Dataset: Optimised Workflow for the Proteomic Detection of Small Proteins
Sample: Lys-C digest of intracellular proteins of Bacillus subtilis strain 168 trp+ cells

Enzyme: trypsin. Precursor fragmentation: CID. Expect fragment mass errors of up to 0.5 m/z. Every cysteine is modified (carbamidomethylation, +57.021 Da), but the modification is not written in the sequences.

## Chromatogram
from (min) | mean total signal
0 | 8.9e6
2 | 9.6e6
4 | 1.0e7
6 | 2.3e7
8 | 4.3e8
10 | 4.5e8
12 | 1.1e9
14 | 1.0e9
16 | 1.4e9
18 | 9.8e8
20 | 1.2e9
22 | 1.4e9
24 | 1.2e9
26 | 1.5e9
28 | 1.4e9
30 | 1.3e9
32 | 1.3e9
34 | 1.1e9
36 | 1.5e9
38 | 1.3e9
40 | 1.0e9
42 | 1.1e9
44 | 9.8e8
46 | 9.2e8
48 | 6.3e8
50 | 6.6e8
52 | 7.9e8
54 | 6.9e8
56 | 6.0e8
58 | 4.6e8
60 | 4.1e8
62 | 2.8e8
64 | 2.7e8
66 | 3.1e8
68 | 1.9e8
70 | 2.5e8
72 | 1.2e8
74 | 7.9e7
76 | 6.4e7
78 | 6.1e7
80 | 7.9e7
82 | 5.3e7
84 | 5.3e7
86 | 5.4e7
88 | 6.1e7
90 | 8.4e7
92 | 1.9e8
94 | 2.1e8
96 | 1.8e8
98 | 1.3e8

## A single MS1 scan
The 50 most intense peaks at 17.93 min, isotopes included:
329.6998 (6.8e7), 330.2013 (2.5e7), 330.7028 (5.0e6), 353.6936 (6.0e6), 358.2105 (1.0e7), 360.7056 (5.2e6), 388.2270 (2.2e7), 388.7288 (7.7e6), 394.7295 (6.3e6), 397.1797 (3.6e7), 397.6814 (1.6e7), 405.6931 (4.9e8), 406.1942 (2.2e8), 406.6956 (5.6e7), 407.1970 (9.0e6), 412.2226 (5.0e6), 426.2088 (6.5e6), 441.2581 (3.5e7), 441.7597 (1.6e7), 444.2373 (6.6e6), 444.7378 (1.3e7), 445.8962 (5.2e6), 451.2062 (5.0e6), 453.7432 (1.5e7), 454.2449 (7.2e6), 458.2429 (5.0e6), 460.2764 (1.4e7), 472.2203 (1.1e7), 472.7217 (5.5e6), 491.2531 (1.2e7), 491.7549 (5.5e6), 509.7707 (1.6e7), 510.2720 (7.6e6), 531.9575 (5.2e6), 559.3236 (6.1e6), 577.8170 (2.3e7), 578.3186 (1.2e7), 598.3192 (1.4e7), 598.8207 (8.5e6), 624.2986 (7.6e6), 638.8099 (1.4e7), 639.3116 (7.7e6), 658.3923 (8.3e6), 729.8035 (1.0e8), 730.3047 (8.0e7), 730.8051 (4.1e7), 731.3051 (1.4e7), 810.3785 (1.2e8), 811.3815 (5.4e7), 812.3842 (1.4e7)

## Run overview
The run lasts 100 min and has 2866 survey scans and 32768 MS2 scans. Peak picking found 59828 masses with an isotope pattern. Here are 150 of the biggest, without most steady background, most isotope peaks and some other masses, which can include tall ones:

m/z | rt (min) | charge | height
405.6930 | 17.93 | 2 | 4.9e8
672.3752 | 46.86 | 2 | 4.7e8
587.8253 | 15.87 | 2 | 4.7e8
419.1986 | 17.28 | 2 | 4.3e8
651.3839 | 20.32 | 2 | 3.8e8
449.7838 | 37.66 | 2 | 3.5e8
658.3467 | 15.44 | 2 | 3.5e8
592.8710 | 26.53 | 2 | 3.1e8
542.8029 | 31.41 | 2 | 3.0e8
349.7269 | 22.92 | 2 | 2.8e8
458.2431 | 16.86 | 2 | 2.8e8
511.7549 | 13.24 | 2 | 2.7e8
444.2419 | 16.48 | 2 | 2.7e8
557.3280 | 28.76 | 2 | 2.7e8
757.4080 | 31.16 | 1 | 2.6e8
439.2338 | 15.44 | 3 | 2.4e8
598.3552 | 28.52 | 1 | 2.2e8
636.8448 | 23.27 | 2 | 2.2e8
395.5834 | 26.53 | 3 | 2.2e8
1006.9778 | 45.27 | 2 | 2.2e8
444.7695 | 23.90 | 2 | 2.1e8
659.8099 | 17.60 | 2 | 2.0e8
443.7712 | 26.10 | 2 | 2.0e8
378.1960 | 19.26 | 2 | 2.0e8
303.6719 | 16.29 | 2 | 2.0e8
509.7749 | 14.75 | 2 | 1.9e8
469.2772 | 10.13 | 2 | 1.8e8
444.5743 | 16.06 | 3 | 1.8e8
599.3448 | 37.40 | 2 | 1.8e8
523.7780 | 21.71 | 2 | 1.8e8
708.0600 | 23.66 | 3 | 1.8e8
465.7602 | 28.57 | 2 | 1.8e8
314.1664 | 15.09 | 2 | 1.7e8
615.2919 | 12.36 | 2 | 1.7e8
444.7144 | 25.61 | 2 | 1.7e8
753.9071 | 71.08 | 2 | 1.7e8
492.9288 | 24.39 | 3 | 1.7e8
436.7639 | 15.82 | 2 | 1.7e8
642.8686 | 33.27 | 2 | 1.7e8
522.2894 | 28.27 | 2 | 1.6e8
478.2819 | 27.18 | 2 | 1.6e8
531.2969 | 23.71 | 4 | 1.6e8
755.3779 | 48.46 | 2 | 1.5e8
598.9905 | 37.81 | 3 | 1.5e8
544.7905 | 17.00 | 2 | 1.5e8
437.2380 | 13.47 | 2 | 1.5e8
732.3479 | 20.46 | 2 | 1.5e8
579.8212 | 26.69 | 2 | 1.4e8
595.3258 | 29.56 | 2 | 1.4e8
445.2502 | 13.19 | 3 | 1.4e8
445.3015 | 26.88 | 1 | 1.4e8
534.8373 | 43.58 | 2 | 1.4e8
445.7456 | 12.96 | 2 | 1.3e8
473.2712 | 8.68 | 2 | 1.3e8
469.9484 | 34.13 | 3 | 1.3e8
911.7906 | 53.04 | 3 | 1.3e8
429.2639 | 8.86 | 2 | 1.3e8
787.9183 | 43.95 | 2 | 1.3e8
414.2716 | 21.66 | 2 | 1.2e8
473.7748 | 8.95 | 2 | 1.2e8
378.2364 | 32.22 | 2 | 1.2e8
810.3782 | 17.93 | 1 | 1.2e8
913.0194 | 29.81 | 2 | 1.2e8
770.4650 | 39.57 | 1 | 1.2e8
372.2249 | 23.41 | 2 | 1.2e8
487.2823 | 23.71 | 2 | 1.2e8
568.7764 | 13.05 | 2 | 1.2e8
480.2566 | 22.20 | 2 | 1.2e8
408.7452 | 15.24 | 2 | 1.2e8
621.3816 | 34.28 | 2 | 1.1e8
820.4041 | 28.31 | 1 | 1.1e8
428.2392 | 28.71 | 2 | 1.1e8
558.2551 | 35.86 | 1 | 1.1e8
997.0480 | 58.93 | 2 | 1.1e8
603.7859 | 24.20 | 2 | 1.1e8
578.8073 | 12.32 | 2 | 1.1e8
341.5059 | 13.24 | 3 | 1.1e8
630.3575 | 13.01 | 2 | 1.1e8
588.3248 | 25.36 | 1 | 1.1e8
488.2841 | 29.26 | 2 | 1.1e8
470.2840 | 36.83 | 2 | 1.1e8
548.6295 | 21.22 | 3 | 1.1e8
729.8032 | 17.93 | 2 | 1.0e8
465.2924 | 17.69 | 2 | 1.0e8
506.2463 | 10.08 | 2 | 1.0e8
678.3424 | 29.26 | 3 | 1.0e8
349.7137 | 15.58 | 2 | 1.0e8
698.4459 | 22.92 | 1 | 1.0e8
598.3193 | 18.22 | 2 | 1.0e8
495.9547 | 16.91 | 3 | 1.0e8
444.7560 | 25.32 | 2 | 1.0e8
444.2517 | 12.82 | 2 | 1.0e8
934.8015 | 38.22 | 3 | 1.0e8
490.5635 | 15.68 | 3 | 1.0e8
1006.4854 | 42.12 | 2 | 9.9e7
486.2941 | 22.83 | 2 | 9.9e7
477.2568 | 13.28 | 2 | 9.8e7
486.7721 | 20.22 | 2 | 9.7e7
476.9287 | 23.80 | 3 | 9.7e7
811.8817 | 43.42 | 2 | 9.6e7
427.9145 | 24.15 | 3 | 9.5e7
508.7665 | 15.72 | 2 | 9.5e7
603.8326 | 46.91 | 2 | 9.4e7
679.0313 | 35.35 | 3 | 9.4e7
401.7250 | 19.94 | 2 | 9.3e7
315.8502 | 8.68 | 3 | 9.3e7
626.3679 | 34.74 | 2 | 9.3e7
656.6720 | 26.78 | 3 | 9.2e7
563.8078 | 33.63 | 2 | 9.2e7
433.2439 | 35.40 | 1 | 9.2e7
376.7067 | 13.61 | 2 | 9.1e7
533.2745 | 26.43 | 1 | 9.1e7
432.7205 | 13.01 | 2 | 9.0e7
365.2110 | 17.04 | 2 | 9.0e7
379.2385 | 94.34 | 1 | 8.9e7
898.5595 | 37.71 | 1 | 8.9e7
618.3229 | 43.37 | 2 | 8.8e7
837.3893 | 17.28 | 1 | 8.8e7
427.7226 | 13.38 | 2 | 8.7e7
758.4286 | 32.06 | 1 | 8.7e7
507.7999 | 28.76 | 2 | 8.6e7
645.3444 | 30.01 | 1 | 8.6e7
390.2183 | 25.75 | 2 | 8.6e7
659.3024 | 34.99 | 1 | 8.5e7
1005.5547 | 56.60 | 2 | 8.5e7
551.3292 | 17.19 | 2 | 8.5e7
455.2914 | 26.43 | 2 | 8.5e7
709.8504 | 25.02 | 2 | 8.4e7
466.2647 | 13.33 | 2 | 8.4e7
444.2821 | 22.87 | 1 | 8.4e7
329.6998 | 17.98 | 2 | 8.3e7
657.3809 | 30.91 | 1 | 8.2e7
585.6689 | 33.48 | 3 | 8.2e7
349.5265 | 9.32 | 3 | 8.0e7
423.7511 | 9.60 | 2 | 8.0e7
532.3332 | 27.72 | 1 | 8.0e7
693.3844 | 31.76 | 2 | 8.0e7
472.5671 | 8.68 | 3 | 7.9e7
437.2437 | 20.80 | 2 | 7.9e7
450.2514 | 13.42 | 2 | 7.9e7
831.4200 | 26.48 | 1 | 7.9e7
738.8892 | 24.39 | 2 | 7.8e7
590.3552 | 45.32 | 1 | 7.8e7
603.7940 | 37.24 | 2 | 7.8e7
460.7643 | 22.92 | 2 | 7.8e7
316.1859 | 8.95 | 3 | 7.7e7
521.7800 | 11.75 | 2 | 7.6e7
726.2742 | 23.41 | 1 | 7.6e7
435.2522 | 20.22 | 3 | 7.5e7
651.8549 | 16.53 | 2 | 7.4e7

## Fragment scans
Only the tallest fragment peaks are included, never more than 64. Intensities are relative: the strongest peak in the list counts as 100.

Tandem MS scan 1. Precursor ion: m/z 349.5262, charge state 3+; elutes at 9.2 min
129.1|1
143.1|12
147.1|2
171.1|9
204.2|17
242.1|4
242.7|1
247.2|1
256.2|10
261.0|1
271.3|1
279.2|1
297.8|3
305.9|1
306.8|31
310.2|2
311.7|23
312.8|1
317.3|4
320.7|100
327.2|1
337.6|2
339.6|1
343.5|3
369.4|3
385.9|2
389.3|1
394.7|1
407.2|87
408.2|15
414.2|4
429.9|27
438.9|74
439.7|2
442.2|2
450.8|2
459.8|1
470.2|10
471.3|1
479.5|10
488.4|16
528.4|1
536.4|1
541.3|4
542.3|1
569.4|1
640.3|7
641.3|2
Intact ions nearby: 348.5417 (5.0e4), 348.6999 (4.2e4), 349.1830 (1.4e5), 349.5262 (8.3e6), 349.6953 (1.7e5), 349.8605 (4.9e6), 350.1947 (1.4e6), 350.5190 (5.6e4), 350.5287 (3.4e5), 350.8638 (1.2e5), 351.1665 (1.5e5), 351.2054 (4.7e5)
Peak labels:
407.2 → y3
204.2 → y3++
317.3 → y5++
438.9 → y7++
488.4 → y8++
171.1 → b2
414.2 → b4
256.2 → b5++
640.3 → b6
320.7 → b6++
369.4 → b7++
450.8 → b8++
429.9 → y7-H2O++
479.5 → y8-H2O++
311.7 → b6-H2O++
143.1 → a2
408.2 → y3 isotope
641.3 → b6 isotope
Putative IDs: {"AVRSPEPYK": "99%"}
Protein: Large ribosomal subunit protein uL6 (rplF, P46898)

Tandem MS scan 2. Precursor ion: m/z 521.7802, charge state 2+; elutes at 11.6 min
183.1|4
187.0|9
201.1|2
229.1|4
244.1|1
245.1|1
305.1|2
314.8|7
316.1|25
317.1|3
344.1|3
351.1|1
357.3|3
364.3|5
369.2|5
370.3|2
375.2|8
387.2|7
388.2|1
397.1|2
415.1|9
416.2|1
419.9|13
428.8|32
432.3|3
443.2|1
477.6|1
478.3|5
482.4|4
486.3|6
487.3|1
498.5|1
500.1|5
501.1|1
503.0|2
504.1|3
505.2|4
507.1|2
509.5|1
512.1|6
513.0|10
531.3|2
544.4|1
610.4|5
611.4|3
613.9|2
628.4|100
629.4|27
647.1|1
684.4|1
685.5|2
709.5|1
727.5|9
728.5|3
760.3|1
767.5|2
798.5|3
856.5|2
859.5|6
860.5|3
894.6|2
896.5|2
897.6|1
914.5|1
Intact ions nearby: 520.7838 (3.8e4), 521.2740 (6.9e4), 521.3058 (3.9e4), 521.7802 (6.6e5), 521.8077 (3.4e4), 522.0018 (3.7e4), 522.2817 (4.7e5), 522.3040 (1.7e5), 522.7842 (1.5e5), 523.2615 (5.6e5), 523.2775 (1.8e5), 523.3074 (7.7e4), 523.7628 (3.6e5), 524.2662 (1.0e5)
Peak labels:
432.3 → y3
628.4 → y5
314.8 → y5++
727.5 → y6
364.3 → y6++
856.5 → y7
428.8 → y7++
486.3 → y8++
187.0 → b2
316.1 → b3
415.1 → b4
512.1 → b5
419.9 → y7-H2O++
397.1 → b4-H2O
387.2 → a4
513.0 → precursor-H2O++
416.2 → b4 isotope
629.4 → y5 isotope
728.5 → y6 isotope
Putative IDs: {"ADEVPVREK": "99%"}
Protein: DNA-directed RNA polymerase subunit epsilon (rpoY, O31718)

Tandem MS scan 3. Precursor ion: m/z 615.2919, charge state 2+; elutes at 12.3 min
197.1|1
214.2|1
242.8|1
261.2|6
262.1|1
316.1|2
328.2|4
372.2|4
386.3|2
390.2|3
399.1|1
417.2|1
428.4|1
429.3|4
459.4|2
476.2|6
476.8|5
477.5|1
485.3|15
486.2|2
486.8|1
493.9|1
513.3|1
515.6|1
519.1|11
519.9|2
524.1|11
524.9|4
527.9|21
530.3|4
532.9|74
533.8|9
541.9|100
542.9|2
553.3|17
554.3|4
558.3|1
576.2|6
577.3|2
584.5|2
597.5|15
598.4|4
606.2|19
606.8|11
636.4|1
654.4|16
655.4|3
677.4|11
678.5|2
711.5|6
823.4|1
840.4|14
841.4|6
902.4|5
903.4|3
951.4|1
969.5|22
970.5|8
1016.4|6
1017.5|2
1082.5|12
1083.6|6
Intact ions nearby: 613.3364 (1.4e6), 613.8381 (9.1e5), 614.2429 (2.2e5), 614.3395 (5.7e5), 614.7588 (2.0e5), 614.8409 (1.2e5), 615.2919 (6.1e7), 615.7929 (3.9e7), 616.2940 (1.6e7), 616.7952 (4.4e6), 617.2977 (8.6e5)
Peak labels:
261.2 → y2
390.2 → y3
519.1 → y4
576.2 → y5
677.4 → y6
902.4 → y8
1016.4 → y9
328.2 → b3
553.3 → b5
654.4 → b6
711.5 → b7
840.4 → b8
969.5 → b9
485.3 → b9++
1082.5 → b10
541.9 → b10++
372.2 → y3-H2O
532.9 → b10-H2O++
606.2 → precursor-H2O++
519.9 → y4 isotope
554.3 → b5 isotope
577.3 → y5 isotope
655.4 → b6 isotope
678.5 → y6 isotope
841.4 → b8 isotope
903.4 → y8 isotope
970.5 → b9 isotope
1017.5 → y9 isotope
1083.6 → b10 isotope
Putative IDs: {"GRNPQTGEEIE": "99%"}
Protein: DNA-binding protein HU 1 (hbs, P08821)

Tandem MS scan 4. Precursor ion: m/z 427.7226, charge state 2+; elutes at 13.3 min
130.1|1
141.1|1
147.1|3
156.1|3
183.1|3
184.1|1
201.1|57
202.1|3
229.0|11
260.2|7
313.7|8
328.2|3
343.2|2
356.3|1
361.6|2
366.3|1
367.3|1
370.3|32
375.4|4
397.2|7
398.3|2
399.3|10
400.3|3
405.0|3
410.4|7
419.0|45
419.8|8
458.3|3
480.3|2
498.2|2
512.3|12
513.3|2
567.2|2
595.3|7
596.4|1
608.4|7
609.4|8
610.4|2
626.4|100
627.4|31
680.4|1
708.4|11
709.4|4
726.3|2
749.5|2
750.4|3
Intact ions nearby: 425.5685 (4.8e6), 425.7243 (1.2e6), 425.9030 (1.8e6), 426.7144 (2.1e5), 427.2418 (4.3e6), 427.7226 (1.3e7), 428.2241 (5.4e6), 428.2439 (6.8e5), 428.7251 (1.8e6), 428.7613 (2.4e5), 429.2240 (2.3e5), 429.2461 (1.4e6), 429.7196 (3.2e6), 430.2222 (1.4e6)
Peak labels:
147.1 → y1
260.2 → y2
397.2 → y3
512.3 → y4
626.4 → y5
313.7 → y5++
370.3 → y6++
229.0 → b2
458.3 → b4
595.3 → b5
708.4 → b6
608.4 → y5-H2O
609.4 → y5-NH3
201.1 → a2
419.0 → precursor-H2O++
398.3 → y3 isotope
513.3 → y4 isotope
596.4 → b5 isotope
610.4 → y5-NH3 isotope
627.4 → y5 isotope
709.4 → b6 isotope
Putative IDs: {"DINDHLK": "99%"}
Protein: Uncharacterized protein YabR (yabR, P37560)

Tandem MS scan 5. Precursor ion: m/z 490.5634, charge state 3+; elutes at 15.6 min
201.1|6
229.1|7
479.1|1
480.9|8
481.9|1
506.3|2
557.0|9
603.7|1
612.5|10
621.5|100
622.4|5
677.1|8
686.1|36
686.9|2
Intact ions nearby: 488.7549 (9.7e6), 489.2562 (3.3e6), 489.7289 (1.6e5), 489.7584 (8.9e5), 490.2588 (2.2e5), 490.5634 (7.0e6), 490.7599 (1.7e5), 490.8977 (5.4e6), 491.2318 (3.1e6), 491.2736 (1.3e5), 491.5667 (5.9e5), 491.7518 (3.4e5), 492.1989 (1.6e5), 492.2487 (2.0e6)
Peak labels:
557.0 → y9++
621.5 → y10++
686.1 → y11++
229.1 → b2
612.5 → y10-H2O++
201.1 → a2
Putative IDs: {"VEETTSEFDREK": "90%"}
Protein: Chaperonin GroEL (groEL, P28598)

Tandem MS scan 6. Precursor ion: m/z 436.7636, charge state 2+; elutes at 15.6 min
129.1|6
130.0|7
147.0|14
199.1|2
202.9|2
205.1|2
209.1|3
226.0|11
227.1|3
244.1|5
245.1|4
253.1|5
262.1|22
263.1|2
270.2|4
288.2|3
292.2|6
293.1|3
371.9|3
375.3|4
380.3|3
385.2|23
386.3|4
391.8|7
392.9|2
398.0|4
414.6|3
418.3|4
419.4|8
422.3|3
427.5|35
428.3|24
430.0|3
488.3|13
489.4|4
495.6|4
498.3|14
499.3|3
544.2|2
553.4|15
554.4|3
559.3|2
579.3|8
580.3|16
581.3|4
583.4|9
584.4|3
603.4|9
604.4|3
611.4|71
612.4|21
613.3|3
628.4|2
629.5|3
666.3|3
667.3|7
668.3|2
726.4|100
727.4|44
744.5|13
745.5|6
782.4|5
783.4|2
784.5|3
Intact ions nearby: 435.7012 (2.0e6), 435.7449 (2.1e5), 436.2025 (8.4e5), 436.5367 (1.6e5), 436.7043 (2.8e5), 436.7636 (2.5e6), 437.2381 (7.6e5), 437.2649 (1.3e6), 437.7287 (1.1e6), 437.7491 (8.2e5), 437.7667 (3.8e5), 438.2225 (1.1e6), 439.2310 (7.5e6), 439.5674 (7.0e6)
Peak labels:
147.0 → y1
262.1 → y2
375.3 → y3
488.3 → y4
603.4 → y5
270.2 → b2
385.2 → b3
498.3 → b4
611.4 → b5
726.4 → b6
129.1 → y1-H2O
253.1 → b2-NH3
583.4 → a5
427.5 → precursor-H2O++
386.3 → b3 isotope
489.4 → y4 isotope
499.3 → b4 isotope
604.4 → y5 isotope
612.4 → b5 isotope
727.4 → b6 isotope
Putative IDs: {"IRDIIDK": "98%"}
Protein: Small ribosomal subunit protein uS13 (rpsM, P20282) (or a close relative)

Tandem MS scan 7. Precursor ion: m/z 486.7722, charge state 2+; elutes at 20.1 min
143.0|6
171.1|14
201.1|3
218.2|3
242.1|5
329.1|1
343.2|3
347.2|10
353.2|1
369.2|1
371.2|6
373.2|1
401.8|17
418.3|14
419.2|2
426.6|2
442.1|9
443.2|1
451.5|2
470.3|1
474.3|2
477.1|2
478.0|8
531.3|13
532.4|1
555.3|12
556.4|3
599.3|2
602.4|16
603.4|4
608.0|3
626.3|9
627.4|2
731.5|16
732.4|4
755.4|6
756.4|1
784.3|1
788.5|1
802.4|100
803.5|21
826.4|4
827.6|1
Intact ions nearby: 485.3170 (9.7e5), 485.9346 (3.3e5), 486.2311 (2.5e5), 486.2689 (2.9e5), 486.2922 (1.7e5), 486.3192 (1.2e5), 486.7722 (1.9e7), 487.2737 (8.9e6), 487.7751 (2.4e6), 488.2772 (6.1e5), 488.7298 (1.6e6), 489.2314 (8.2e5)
Peak labels:
218.2 → y2
347.2 → y3
418.3 → y4
531.3 → y5
602.4 → y6
731.5 → y7
802.4 → y8
401.8 → y8++
451.5 → y9++
171.1 → b2
242.1 → b3
371.2 → b4
555.3 → b6
626.3 → b7
755.4 → b8
826.4 → b9
201.1 → y2-NH3
143.0 → a2
343.2 → a4
478.0 → precursor-H2O++
419.2 → y4 isotope
532.4 → y5 isotope
556.4 → b6 isotope
603.4 → y6 isotope
627.4 → b7 isotope
732.4 → y7 isotope
756.4 → b8 isotope
803.5 → y8 isotope
827.6 → b9 isotope
Putative IDs: {"AVAEALAEAK": "99%"}
Protein: Phosphoglycerate kinase (pgk, P40924)

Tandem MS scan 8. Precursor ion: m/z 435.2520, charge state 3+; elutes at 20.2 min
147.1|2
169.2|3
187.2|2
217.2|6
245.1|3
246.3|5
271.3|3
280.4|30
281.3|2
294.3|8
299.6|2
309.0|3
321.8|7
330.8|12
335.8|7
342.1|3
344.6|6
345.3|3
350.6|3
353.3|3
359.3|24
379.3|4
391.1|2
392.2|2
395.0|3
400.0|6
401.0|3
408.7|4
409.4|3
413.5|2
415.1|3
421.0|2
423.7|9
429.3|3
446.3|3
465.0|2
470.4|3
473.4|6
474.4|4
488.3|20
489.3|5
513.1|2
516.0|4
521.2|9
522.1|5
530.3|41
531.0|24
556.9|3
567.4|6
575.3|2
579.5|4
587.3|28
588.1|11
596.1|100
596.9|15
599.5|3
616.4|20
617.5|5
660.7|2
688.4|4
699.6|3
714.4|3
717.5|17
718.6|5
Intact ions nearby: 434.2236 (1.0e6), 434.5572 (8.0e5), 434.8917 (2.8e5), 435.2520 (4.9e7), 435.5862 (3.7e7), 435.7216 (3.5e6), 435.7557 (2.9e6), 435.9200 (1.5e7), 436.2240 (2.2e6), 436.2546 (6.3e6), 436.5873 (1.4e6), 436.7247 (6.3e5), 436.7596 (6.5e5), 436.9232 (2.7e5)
Peak labels:
147.1 → y1
246.3 → y2
359.3 → y3
616.4 → y5
717.5 → y6
596.1 → y10++
294.3 → b5++
688.4 → b6
217.2 → a2
488.3 → y4 or b4
530.3 → y9++ or b9++
617.5 → y5 isotope
718.6 → y6 isotope
Putative IDs: {"IMRSVTQEIVK": "99%"}
Protein: Malate dehydrogenase (mdh, P49814)

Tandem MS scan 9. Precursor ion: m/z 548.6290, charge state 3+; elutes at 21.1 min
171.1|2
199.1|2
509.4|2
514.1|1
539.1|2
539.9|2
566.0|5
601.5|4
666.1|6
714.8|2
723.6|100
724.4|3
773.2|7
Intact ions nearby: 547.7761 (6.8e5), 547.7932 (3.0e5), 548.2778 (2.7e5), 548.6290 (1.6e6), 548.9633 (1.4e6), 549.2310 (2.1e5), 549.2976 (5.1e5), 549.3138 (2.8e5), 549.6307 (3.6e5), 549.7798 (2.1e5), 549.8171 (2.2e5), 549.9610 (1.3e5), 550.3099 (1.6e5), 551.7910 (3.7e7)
Peak labels:
509.4 → y9++
566.0 → y10++
601.5 → y11++
666.1 → y12++
723.6 → y13++
773.2 → y14++
199.1 → b2
171.1 → a2
Putative IDs: {"VVDEAINQVSSQRAK": "90%"}
Protein: Flagellin (hag, P02968)

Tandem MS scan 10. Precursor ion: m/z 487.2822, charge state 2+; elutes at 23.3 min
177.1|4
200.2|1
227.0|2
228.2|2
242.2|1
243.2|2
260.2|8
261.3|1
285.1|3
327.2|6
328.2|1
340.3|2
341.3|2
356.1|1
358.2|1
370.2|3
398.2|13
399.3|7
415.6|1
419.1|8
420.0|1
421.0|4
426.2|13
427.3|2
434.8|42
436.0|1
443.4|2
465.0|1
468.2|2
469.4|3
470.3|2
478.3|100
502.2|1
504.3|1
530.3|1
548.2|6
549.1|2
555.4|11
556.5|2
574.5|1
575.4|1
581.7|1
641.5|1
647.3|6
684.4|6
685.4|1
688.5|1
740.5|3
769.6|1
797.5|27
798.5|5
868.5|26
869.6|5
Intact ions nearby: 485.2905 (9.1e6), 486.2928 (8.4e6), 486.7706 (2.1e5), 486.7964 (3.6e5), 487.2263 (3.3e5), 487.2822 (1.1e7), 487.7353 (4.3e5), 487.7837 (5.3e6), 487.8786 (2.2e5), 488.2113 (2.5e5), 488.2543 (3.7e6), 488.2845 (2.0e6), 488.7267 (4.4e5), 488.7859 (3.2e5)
Peak labels:
177.1 → y2
419.1 → y4
548.2 → y5
647.3 → y6
228.2 → b2
327.2 → b3
426.2 → b4
555.4 → b5
684.4 → b6
797.5 → b7
868.5 → b8
434.8 → b8++
398.2 → a4
478.3 → precursor-H2O++
420.0 → y4 isotope
427.3 → b4 isotope
549.1 → y5 isotope
556.5 → b5 isotope
685.4 → b6 isotope
798.5 → b7 isotope
869.6 → b8 isotope
Putative IDs: {"KVVVEEIAS": "99%"}
Protein: Large ribosomal subunit protein uL10 (rplJ, P42923)

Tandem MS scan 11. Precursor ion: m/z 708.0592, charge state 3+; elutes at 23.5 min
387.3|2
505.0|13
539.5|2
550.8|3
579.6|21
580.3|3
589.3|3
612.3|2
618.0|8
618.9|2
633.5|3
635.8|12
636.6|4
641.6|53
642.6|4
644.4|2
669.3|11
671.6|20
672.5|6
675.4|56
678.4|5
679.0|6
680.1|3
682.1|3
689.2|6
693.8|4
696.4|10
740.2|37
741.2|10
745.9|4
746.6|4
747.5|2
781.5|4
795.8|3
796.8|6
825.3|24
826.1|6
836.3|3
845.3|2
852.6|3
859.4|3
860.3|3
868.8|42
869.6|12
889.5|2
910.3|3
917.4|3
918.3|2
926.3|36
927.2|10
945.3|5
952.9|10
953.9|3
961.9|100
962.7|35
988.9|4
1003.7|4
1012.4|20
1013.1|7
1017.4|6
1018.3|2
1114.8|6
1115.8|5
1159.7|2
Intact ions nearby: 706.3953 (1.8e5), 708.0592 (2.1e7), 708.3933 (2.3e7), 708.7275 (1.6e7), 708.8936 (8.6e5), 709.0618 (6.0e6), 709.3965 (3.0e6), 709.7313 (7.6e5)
Peak labels:
1114.8 → y11
635.8 → y12++
671.6 → y13++
740.2 → y14++
825.3 → y16++
868.8 → y17++
579.6 → y17+++
926.3 → y18++
618.0 → y18+++
961.9 → y19++
641.6 → y19+++
1012.4 → y20++
675.4 → y20+++
387.3 → b4
644.4 → b7
781.5 → b8
852.6 → b9
505.0 → b10++
952.9 → y19-H2O++ or y19-NH3++
1115.8 → y11 isotope
Putative IDs: {"VTADSGIHARPATVLVQTASK": "99%"}
Protein: Phosphocarrier protein HPr (ptsH, P08877)

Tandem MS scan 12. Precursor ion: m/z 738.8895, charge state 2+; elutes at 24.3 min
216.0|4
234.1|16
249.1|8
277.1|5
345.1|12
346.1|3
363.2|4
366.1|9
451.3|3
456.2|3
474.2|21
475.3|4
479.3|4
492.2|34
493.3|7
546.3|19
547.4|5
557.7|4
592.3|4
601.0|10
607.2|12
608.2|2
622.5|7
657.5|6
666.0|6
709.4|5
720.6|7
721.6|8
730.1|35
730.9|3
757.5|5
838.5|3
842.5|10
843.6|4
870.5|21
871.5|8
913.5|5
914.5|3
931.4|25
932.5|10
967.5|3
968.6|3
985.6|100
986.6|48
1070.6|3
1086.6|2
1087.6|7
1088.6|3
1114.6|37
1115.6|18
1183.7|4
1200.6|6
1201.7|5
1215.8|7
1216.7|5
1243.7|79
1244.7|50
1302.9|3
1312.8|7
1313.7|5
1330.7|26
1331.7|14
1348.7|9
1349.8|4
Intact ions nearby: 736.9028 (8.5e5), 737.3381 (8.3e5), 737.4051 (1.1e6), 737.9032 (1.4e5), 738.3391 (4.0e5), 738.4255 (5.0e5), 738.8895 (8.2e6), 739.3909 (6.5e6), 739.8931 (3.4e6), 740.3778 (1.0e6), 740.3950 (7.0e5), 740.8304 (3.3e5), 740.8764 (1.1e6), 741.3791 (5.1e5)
Peak labels:
234.1 → y2
363.2 → y3
492.2 → y4
607.2 → y5
931.4 → y8
1087.6 → y9
1200.6 → y10
601.0 → y10++
277.1 → b2
546.3 → b4
757.5 → b6
870.5 → b7
985.6 → b8
1114.6 → b9
1243.7 → b10
1330.7 → b11
216.0 → y2-H2O
345.1 → y3-H2O
474.2 → y4-H2O
913.5 → y8-H2O
1070.6 → y9-NH3
967.5 → b8-H2O
968.6 → b8-NH3
1312.8 → b11-H2O
249.1 → a2
842.5 → a7
1086.6 → a9
730.1 → precursor-H2O++
493.3 → y4 isotope
547.4 → b4 isotope
608.2 → y5 isotope
871.5 → b7 isotope
932.5 → y8 isotope
986.6 → b8 isotope
1088.6 → y9 isotope
1115.6 → b9 isotope
1201.7 → y10 isotope
1244.7 → b10 isotope
1331.7 → b11 isotope
Putative IDs: {"YIIRPNIDEESK": "99%"}
Protein: Small ribosomal subunit protein bS6 (rpsF, P21468)

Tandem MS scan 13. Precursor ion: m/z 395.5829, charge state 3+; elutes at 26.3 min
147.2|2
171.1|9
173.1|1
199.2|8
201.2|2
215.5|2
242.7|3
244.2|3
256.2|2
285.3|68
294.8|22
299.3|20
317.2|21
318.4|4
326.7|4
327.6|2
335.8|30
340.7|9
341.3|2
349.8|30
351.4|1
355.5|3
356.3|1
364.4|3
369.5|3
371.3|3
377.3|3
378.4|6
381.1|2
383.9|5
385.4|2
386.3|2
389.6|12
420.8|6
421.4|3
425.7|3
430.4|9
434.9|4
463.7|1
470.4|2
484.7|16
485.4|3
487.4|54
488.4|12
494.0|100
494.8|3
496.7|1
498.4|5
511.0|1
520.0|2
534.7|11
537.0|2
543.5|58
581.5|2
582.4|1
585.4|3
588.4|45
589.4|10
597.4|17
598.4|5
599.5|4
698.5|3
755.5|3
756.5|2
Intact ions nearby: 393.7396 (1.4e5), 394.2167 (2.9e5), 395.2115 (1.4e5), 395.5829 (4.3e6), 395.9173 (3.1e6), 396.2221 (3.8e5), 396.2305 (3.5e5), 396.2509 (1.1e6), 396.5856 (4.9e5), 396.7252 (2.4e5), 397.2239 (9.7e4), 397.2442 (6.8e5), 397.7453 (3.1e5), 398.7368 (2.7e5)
Peak labels:
317.2 → y3
430.4 → y4
487.4 → y5
244.2 → y5++
588.4 → y6
294.8 → y6++
494.0 → y9++
543.5 → y10++
199.2 → b2
242.7 → b4++
597.4 → b5
698.5 → b6
349.8 → b6++
755.5 → b7
378.4 → b7++
434.9 → b8++
520.0 → b10++
340.7 → b6-H2O++
171.1 → a2
299.3 → b5++ or y3-H2O
389.6 → precursor-H2O+++
488.4 → y5 isotope
589.4 → y6 isotope
598.4 → b5 isotope
756.5 → b7 isotope
Putative IDs: {"VVREITGLGLK": "99%"}
Protein: Large ribosomal subunit protein bL12 (rplL, P02394)

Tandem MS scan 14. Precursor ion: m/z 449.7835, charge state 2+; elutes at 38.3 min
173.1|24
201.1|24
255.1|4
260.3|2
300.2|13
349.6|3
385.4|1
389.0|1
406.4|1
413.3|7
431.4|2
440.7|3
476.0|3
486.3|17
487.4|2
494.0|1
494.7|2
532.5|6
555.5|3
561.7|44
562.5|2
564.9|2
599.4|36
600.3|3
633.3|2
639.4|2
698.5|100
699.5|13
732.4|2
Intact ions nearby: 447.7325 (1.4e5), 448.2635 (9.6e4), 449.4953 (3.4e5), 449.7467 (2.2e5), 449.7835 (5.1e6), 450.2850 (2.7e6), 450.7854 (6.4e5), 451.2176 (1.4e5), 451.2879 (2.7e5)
Peak labels:
486.3 → y4
599.4 → y5
698.5 → y6
349.6 → y6++
201.1 → b2
300.2 → b3
413.3 → b4
639.4 → b6
173.1 → a2
487.4 → y4 isotope
600.3 → y5 isotope
699.5 → y6 isotope
Putative IDs: {"SLVLPELK": "99%"}
Protein: Glyceraldehyde-3-phosphate dehydrogenase 1 (gapA, P09124)

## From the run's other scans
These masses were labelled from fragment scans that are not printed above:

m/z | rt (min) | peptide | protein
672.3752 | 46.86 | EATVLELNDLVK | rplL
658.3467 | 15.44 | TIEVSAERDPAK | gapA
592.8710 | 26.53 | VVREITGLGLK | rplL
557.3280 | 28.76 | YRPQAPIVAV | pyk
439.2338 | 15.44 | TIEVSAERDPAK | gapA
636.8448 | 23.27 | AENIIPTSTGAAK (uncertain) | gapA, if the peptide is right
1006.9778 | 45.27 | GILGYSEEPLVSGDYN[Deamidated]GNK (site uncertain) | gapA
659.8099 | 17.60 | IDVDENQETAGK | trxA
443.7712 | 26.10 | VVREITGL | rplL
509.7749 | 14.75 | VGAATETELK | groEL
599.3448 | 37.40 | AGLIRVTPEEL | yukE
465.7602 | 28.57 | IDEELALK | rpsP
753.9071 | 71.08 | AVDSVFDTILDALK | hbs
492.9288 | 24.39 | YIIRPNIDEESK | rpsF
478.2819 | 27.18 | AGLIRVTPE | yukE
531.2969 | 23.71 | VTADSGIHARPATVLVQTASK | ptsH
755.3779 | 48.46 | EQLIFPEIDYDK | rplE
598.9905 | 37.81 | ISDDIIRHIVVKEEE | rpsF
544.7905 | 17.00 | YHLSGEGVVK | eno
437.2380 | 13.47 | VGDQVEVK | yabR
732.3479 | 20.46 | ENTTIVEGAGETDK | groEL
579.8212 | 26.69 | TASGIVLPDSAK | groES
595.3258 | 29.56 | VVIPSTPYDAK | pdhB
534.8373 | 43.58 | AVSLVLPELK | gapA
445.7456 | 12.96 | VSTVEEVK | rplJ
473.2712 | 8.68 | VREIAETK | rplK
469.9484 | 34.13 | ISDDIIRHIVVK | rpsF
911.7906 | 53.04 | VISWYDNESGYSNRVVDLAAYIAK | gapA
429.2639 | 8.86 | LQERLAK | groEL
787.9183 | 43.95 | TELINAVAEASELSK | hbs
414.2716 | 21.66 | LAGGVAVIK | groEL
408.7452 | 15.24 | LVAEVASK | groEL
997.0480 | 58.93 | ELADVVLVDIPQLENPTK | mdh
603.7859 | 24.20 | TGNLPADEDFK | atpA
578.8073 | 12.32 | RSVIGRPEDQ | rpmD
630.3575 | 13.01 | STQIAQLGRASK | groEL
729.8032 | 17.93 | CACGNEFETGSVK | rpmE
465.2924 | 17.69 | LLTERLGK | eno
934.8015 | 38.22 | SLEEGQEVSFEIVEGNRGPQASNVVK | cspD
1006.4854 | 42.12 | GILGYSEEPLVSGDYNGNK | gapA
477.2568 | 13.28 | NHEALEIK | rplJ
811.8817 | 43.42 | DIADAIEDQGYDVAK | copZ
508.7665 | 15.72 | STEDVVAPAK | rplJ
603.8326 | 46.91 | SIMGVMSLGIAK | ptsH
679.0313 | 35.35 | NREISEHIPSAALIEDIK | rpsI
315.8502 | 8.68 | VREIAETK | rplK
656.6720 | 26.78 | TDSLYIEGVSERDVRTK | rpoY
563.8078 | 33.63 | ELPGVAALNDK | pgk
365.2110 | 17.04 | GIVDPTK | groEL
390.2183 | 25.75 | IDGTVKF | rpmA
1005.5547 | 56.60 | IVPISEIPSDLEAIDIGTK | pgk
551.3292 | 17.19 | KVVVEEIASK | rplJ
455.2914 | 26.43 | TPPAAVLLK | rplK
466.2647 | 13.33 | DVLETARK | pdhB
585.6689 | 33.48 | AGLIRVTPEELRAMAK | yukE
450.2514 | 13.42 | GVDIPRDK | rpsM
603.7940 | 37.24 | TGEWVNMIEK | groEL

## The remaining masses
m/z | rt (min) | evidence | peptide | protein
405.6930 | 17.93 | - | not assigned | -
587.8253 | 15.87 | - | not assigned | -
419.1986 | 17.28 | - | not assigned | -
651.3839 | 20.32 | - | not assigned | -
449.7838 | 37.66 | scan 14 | SLVLPELK | gapA
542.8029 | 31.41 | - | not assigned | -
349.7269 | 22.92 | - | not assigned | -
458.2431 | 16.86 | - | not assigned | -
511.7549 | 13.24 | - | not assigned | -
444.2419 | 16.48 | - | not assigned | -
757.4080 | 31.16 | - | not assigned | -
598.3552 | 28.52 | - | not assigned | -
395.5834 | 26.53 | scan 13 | VVREITGLGLK | rplL
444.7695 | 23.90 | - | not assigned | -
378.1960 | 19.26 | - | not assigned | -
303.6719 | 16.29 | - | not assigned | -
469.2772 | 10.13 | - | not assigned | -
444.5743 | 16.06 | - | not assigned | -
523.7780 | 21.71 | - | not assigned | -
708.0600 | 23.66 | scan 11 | VTADSGIHARPATVLVQTASK | ptsH
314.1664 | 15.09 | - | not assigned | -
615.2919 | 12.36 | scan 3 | GRNPQTGEEIE | hbs
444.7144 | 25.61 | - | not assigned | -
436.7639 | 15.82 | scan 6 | IRDIIDK | rpsM (or a close relative)
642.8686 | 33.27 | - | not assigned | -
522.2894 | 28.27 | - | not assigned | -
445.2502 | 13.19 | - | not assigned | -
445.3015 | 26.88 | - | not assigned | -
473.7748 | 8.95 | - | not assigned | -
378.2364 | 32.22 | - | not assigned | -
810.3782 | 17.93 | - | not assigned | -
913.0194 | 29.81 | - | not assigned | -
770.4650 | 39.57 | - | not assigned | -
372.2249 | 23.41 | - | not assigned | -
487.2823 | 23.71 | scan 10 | KVVVEEIAS | rplJ
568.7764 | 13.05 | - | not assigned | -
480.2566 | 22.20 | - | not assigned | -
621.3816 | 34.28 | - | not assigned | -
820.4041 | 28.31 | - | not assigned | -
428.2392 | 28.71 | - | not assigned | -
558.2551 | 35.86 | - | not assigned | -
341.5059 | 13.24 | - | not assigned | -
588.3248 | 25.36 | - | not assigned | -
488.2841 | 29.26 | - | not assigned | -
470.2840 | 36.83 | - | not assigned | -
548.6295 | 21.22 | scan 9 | VVDEAINQVSSQRAK | hag
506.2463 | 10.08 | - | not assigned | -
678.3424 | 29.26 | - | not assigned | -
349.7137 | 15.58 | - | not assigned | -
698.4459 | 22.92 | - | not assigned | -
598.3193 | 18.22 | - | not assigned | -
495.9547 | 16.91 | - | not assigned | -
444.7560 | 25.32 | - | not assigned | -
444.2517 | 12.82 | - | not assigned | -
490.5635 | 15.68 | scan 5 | VEETTSEFDREK | groEL
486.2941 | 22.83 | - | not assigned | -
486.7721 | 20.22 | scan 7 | AVAEALAEAK | pgk
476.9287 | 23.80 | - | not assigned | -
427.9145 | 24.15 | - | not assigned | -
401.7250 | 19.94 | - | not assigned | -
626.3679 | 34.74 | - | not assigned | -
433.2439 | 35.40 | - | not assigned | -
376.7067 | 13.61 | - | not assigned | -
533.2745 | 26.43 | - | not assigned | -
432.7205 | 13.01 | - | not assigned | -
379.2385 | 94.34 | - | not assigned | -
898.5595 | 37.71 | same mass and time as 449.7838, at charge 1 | SLVLPELK | gapA
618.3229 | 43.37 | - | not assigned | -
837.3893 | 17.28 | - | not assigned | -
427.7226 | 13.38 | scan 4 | DINDHLK | yabR
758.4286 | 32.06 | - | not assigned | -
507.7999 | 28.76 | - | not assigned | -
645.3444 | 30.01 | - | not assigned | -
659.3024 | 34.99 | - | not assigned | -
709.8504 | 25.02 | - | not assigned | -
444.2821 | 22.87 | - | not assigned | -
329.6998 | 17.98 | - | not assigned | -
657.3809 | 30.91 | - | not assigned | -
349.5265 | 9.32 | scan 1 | AVRSPEPYK | rplF
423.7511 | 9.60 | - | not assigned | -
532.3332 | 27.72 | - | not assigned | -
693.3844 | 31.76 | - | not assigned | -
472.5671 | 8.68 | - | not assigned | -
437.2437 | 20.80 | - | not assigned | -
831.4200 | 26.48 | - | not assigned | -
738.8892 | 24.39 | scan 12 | YIIRPNIDEESK | rpsF
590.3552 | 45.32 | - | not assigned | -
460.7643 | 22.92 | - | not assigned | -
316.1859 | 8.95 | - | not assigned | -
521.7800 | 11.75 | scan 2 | ADEVPVREK | rpoY
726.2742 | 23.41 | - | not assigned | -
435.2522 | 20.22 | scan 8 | IMRSVTQEIVK | mdh
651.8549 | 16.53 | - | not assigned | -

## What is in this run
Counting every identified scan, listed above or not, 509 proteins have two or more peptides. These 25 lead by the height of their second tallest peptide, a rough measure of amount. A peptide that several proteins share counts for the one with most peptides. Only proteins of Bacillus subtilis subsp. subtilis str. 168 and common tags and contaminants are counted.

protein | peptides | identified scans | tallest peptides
Glyceraldehyde-3-phosphate dehydrogenase 1 (gapA, P09124) | 104 | 483 | 3.5e8 3.5e8 2.2e8
Large ribosomal subunit protein bL12 (rplL, P02394) | 18 | 79 | 4.7e8 3.1e8 2.3e8
Chaperonin GroEL (groEL, P28598) | 95 | 342 | 1.9e8 1.7e8 1.6e8
DNA-binding protein HU 1 (hbs, P08821) | 29 | 76 | 1.7e8 1.7e8 1.3e8
Protein YukE (yukE, C0SP85) | 21 | 53 | 1.8e8 1.6e8 8.2e7
Small ribosomal subunit protein bS6 (rpsF, P21468) | 25 | 52 | 1.7e8 1.5e8 1.3e8
Large ribosomal subunit protein uL10 (rplJ, P42923) | 42 | 61 | 1.3e8 1.2e8 1.2e8
Enolase (eno, P37869) | 43 | 84 | 1.5e8 1.0e8 4.9e7
Phosphocarrier protein HPr (ptsH, P08877) | 16 | 107 | 1.8e8 9.4e7 2.2e7
Phosphoglycerate kinase (pgk, P40924) | 49 | 82 | 9.7e7 9.2e7 8.5e7
Uncharacterized protein YabR (yabR, P37560) | 11 | 16 | 1.5e8 8.7e7 6.2e7
Large ribosomal subunit protein uL11 (rplK, Q06796) | 25 | 38 | 9.3e7 8.5e7 2.9e7
Pyruvate dehydrogenase E1 component subunit beta (pdhB, P21882) | 27 | 96 | 1.4e8 8.4e7 7.1e7
Small ribosomal subunit protein uS13 (rpsM, P20282) | 12 | 14 | 1.7e8 7.9e7 3.2e7
DNA-directed RNA polymerase subunit epsilon (rpoY, O31718) | 8 | 18 | 9.2e7 7.6e7 3.5e6
Malate dehydrogenase (mdh, P49814) | 49 | 171 | 1.1e8 7.5e7 7.1e7
Copper chaperone CopZ (copZ, O32221) | 8 | 73 | 9.6e7 7.4e7 4.0e7
Thioredoxin (trxA, P14949) | 15 | 34 | 2.0e8 7.3e7 6.1e7
Large ribosomal subunit protein uL6 (rplF, P46898) | 32 | 56 | 8.0e7 7.2e7 4.6e7
Isocitrate dehydrogenase [NADP] (icd, P39126) | 25 | 47 | 6.8e7 6.2e7 6.0e7
Large ribosomal subunit protein uL30 (rpmD, P19947) | 22 | 32 | 1.1e8 6.1e7 4.6e7
Cold shock protein CspD (cspD, P51777) | 8 | 132 | 1.0e8 6.0e7 1.3e7
ATP synthase subunit alpha (atpA, P37808) | 30 | 44 | 1.1e8 5.7e7 4.8e7
Large ribosomal subunit protein bL27 (rpmA, P05657) | 10 | 12 | 8.6e7 5.7e7 5.4e7
Co-chaperonin GroES (groES, P28599) | 5 | 32 | 1.4e8 5.5e7 1.9e7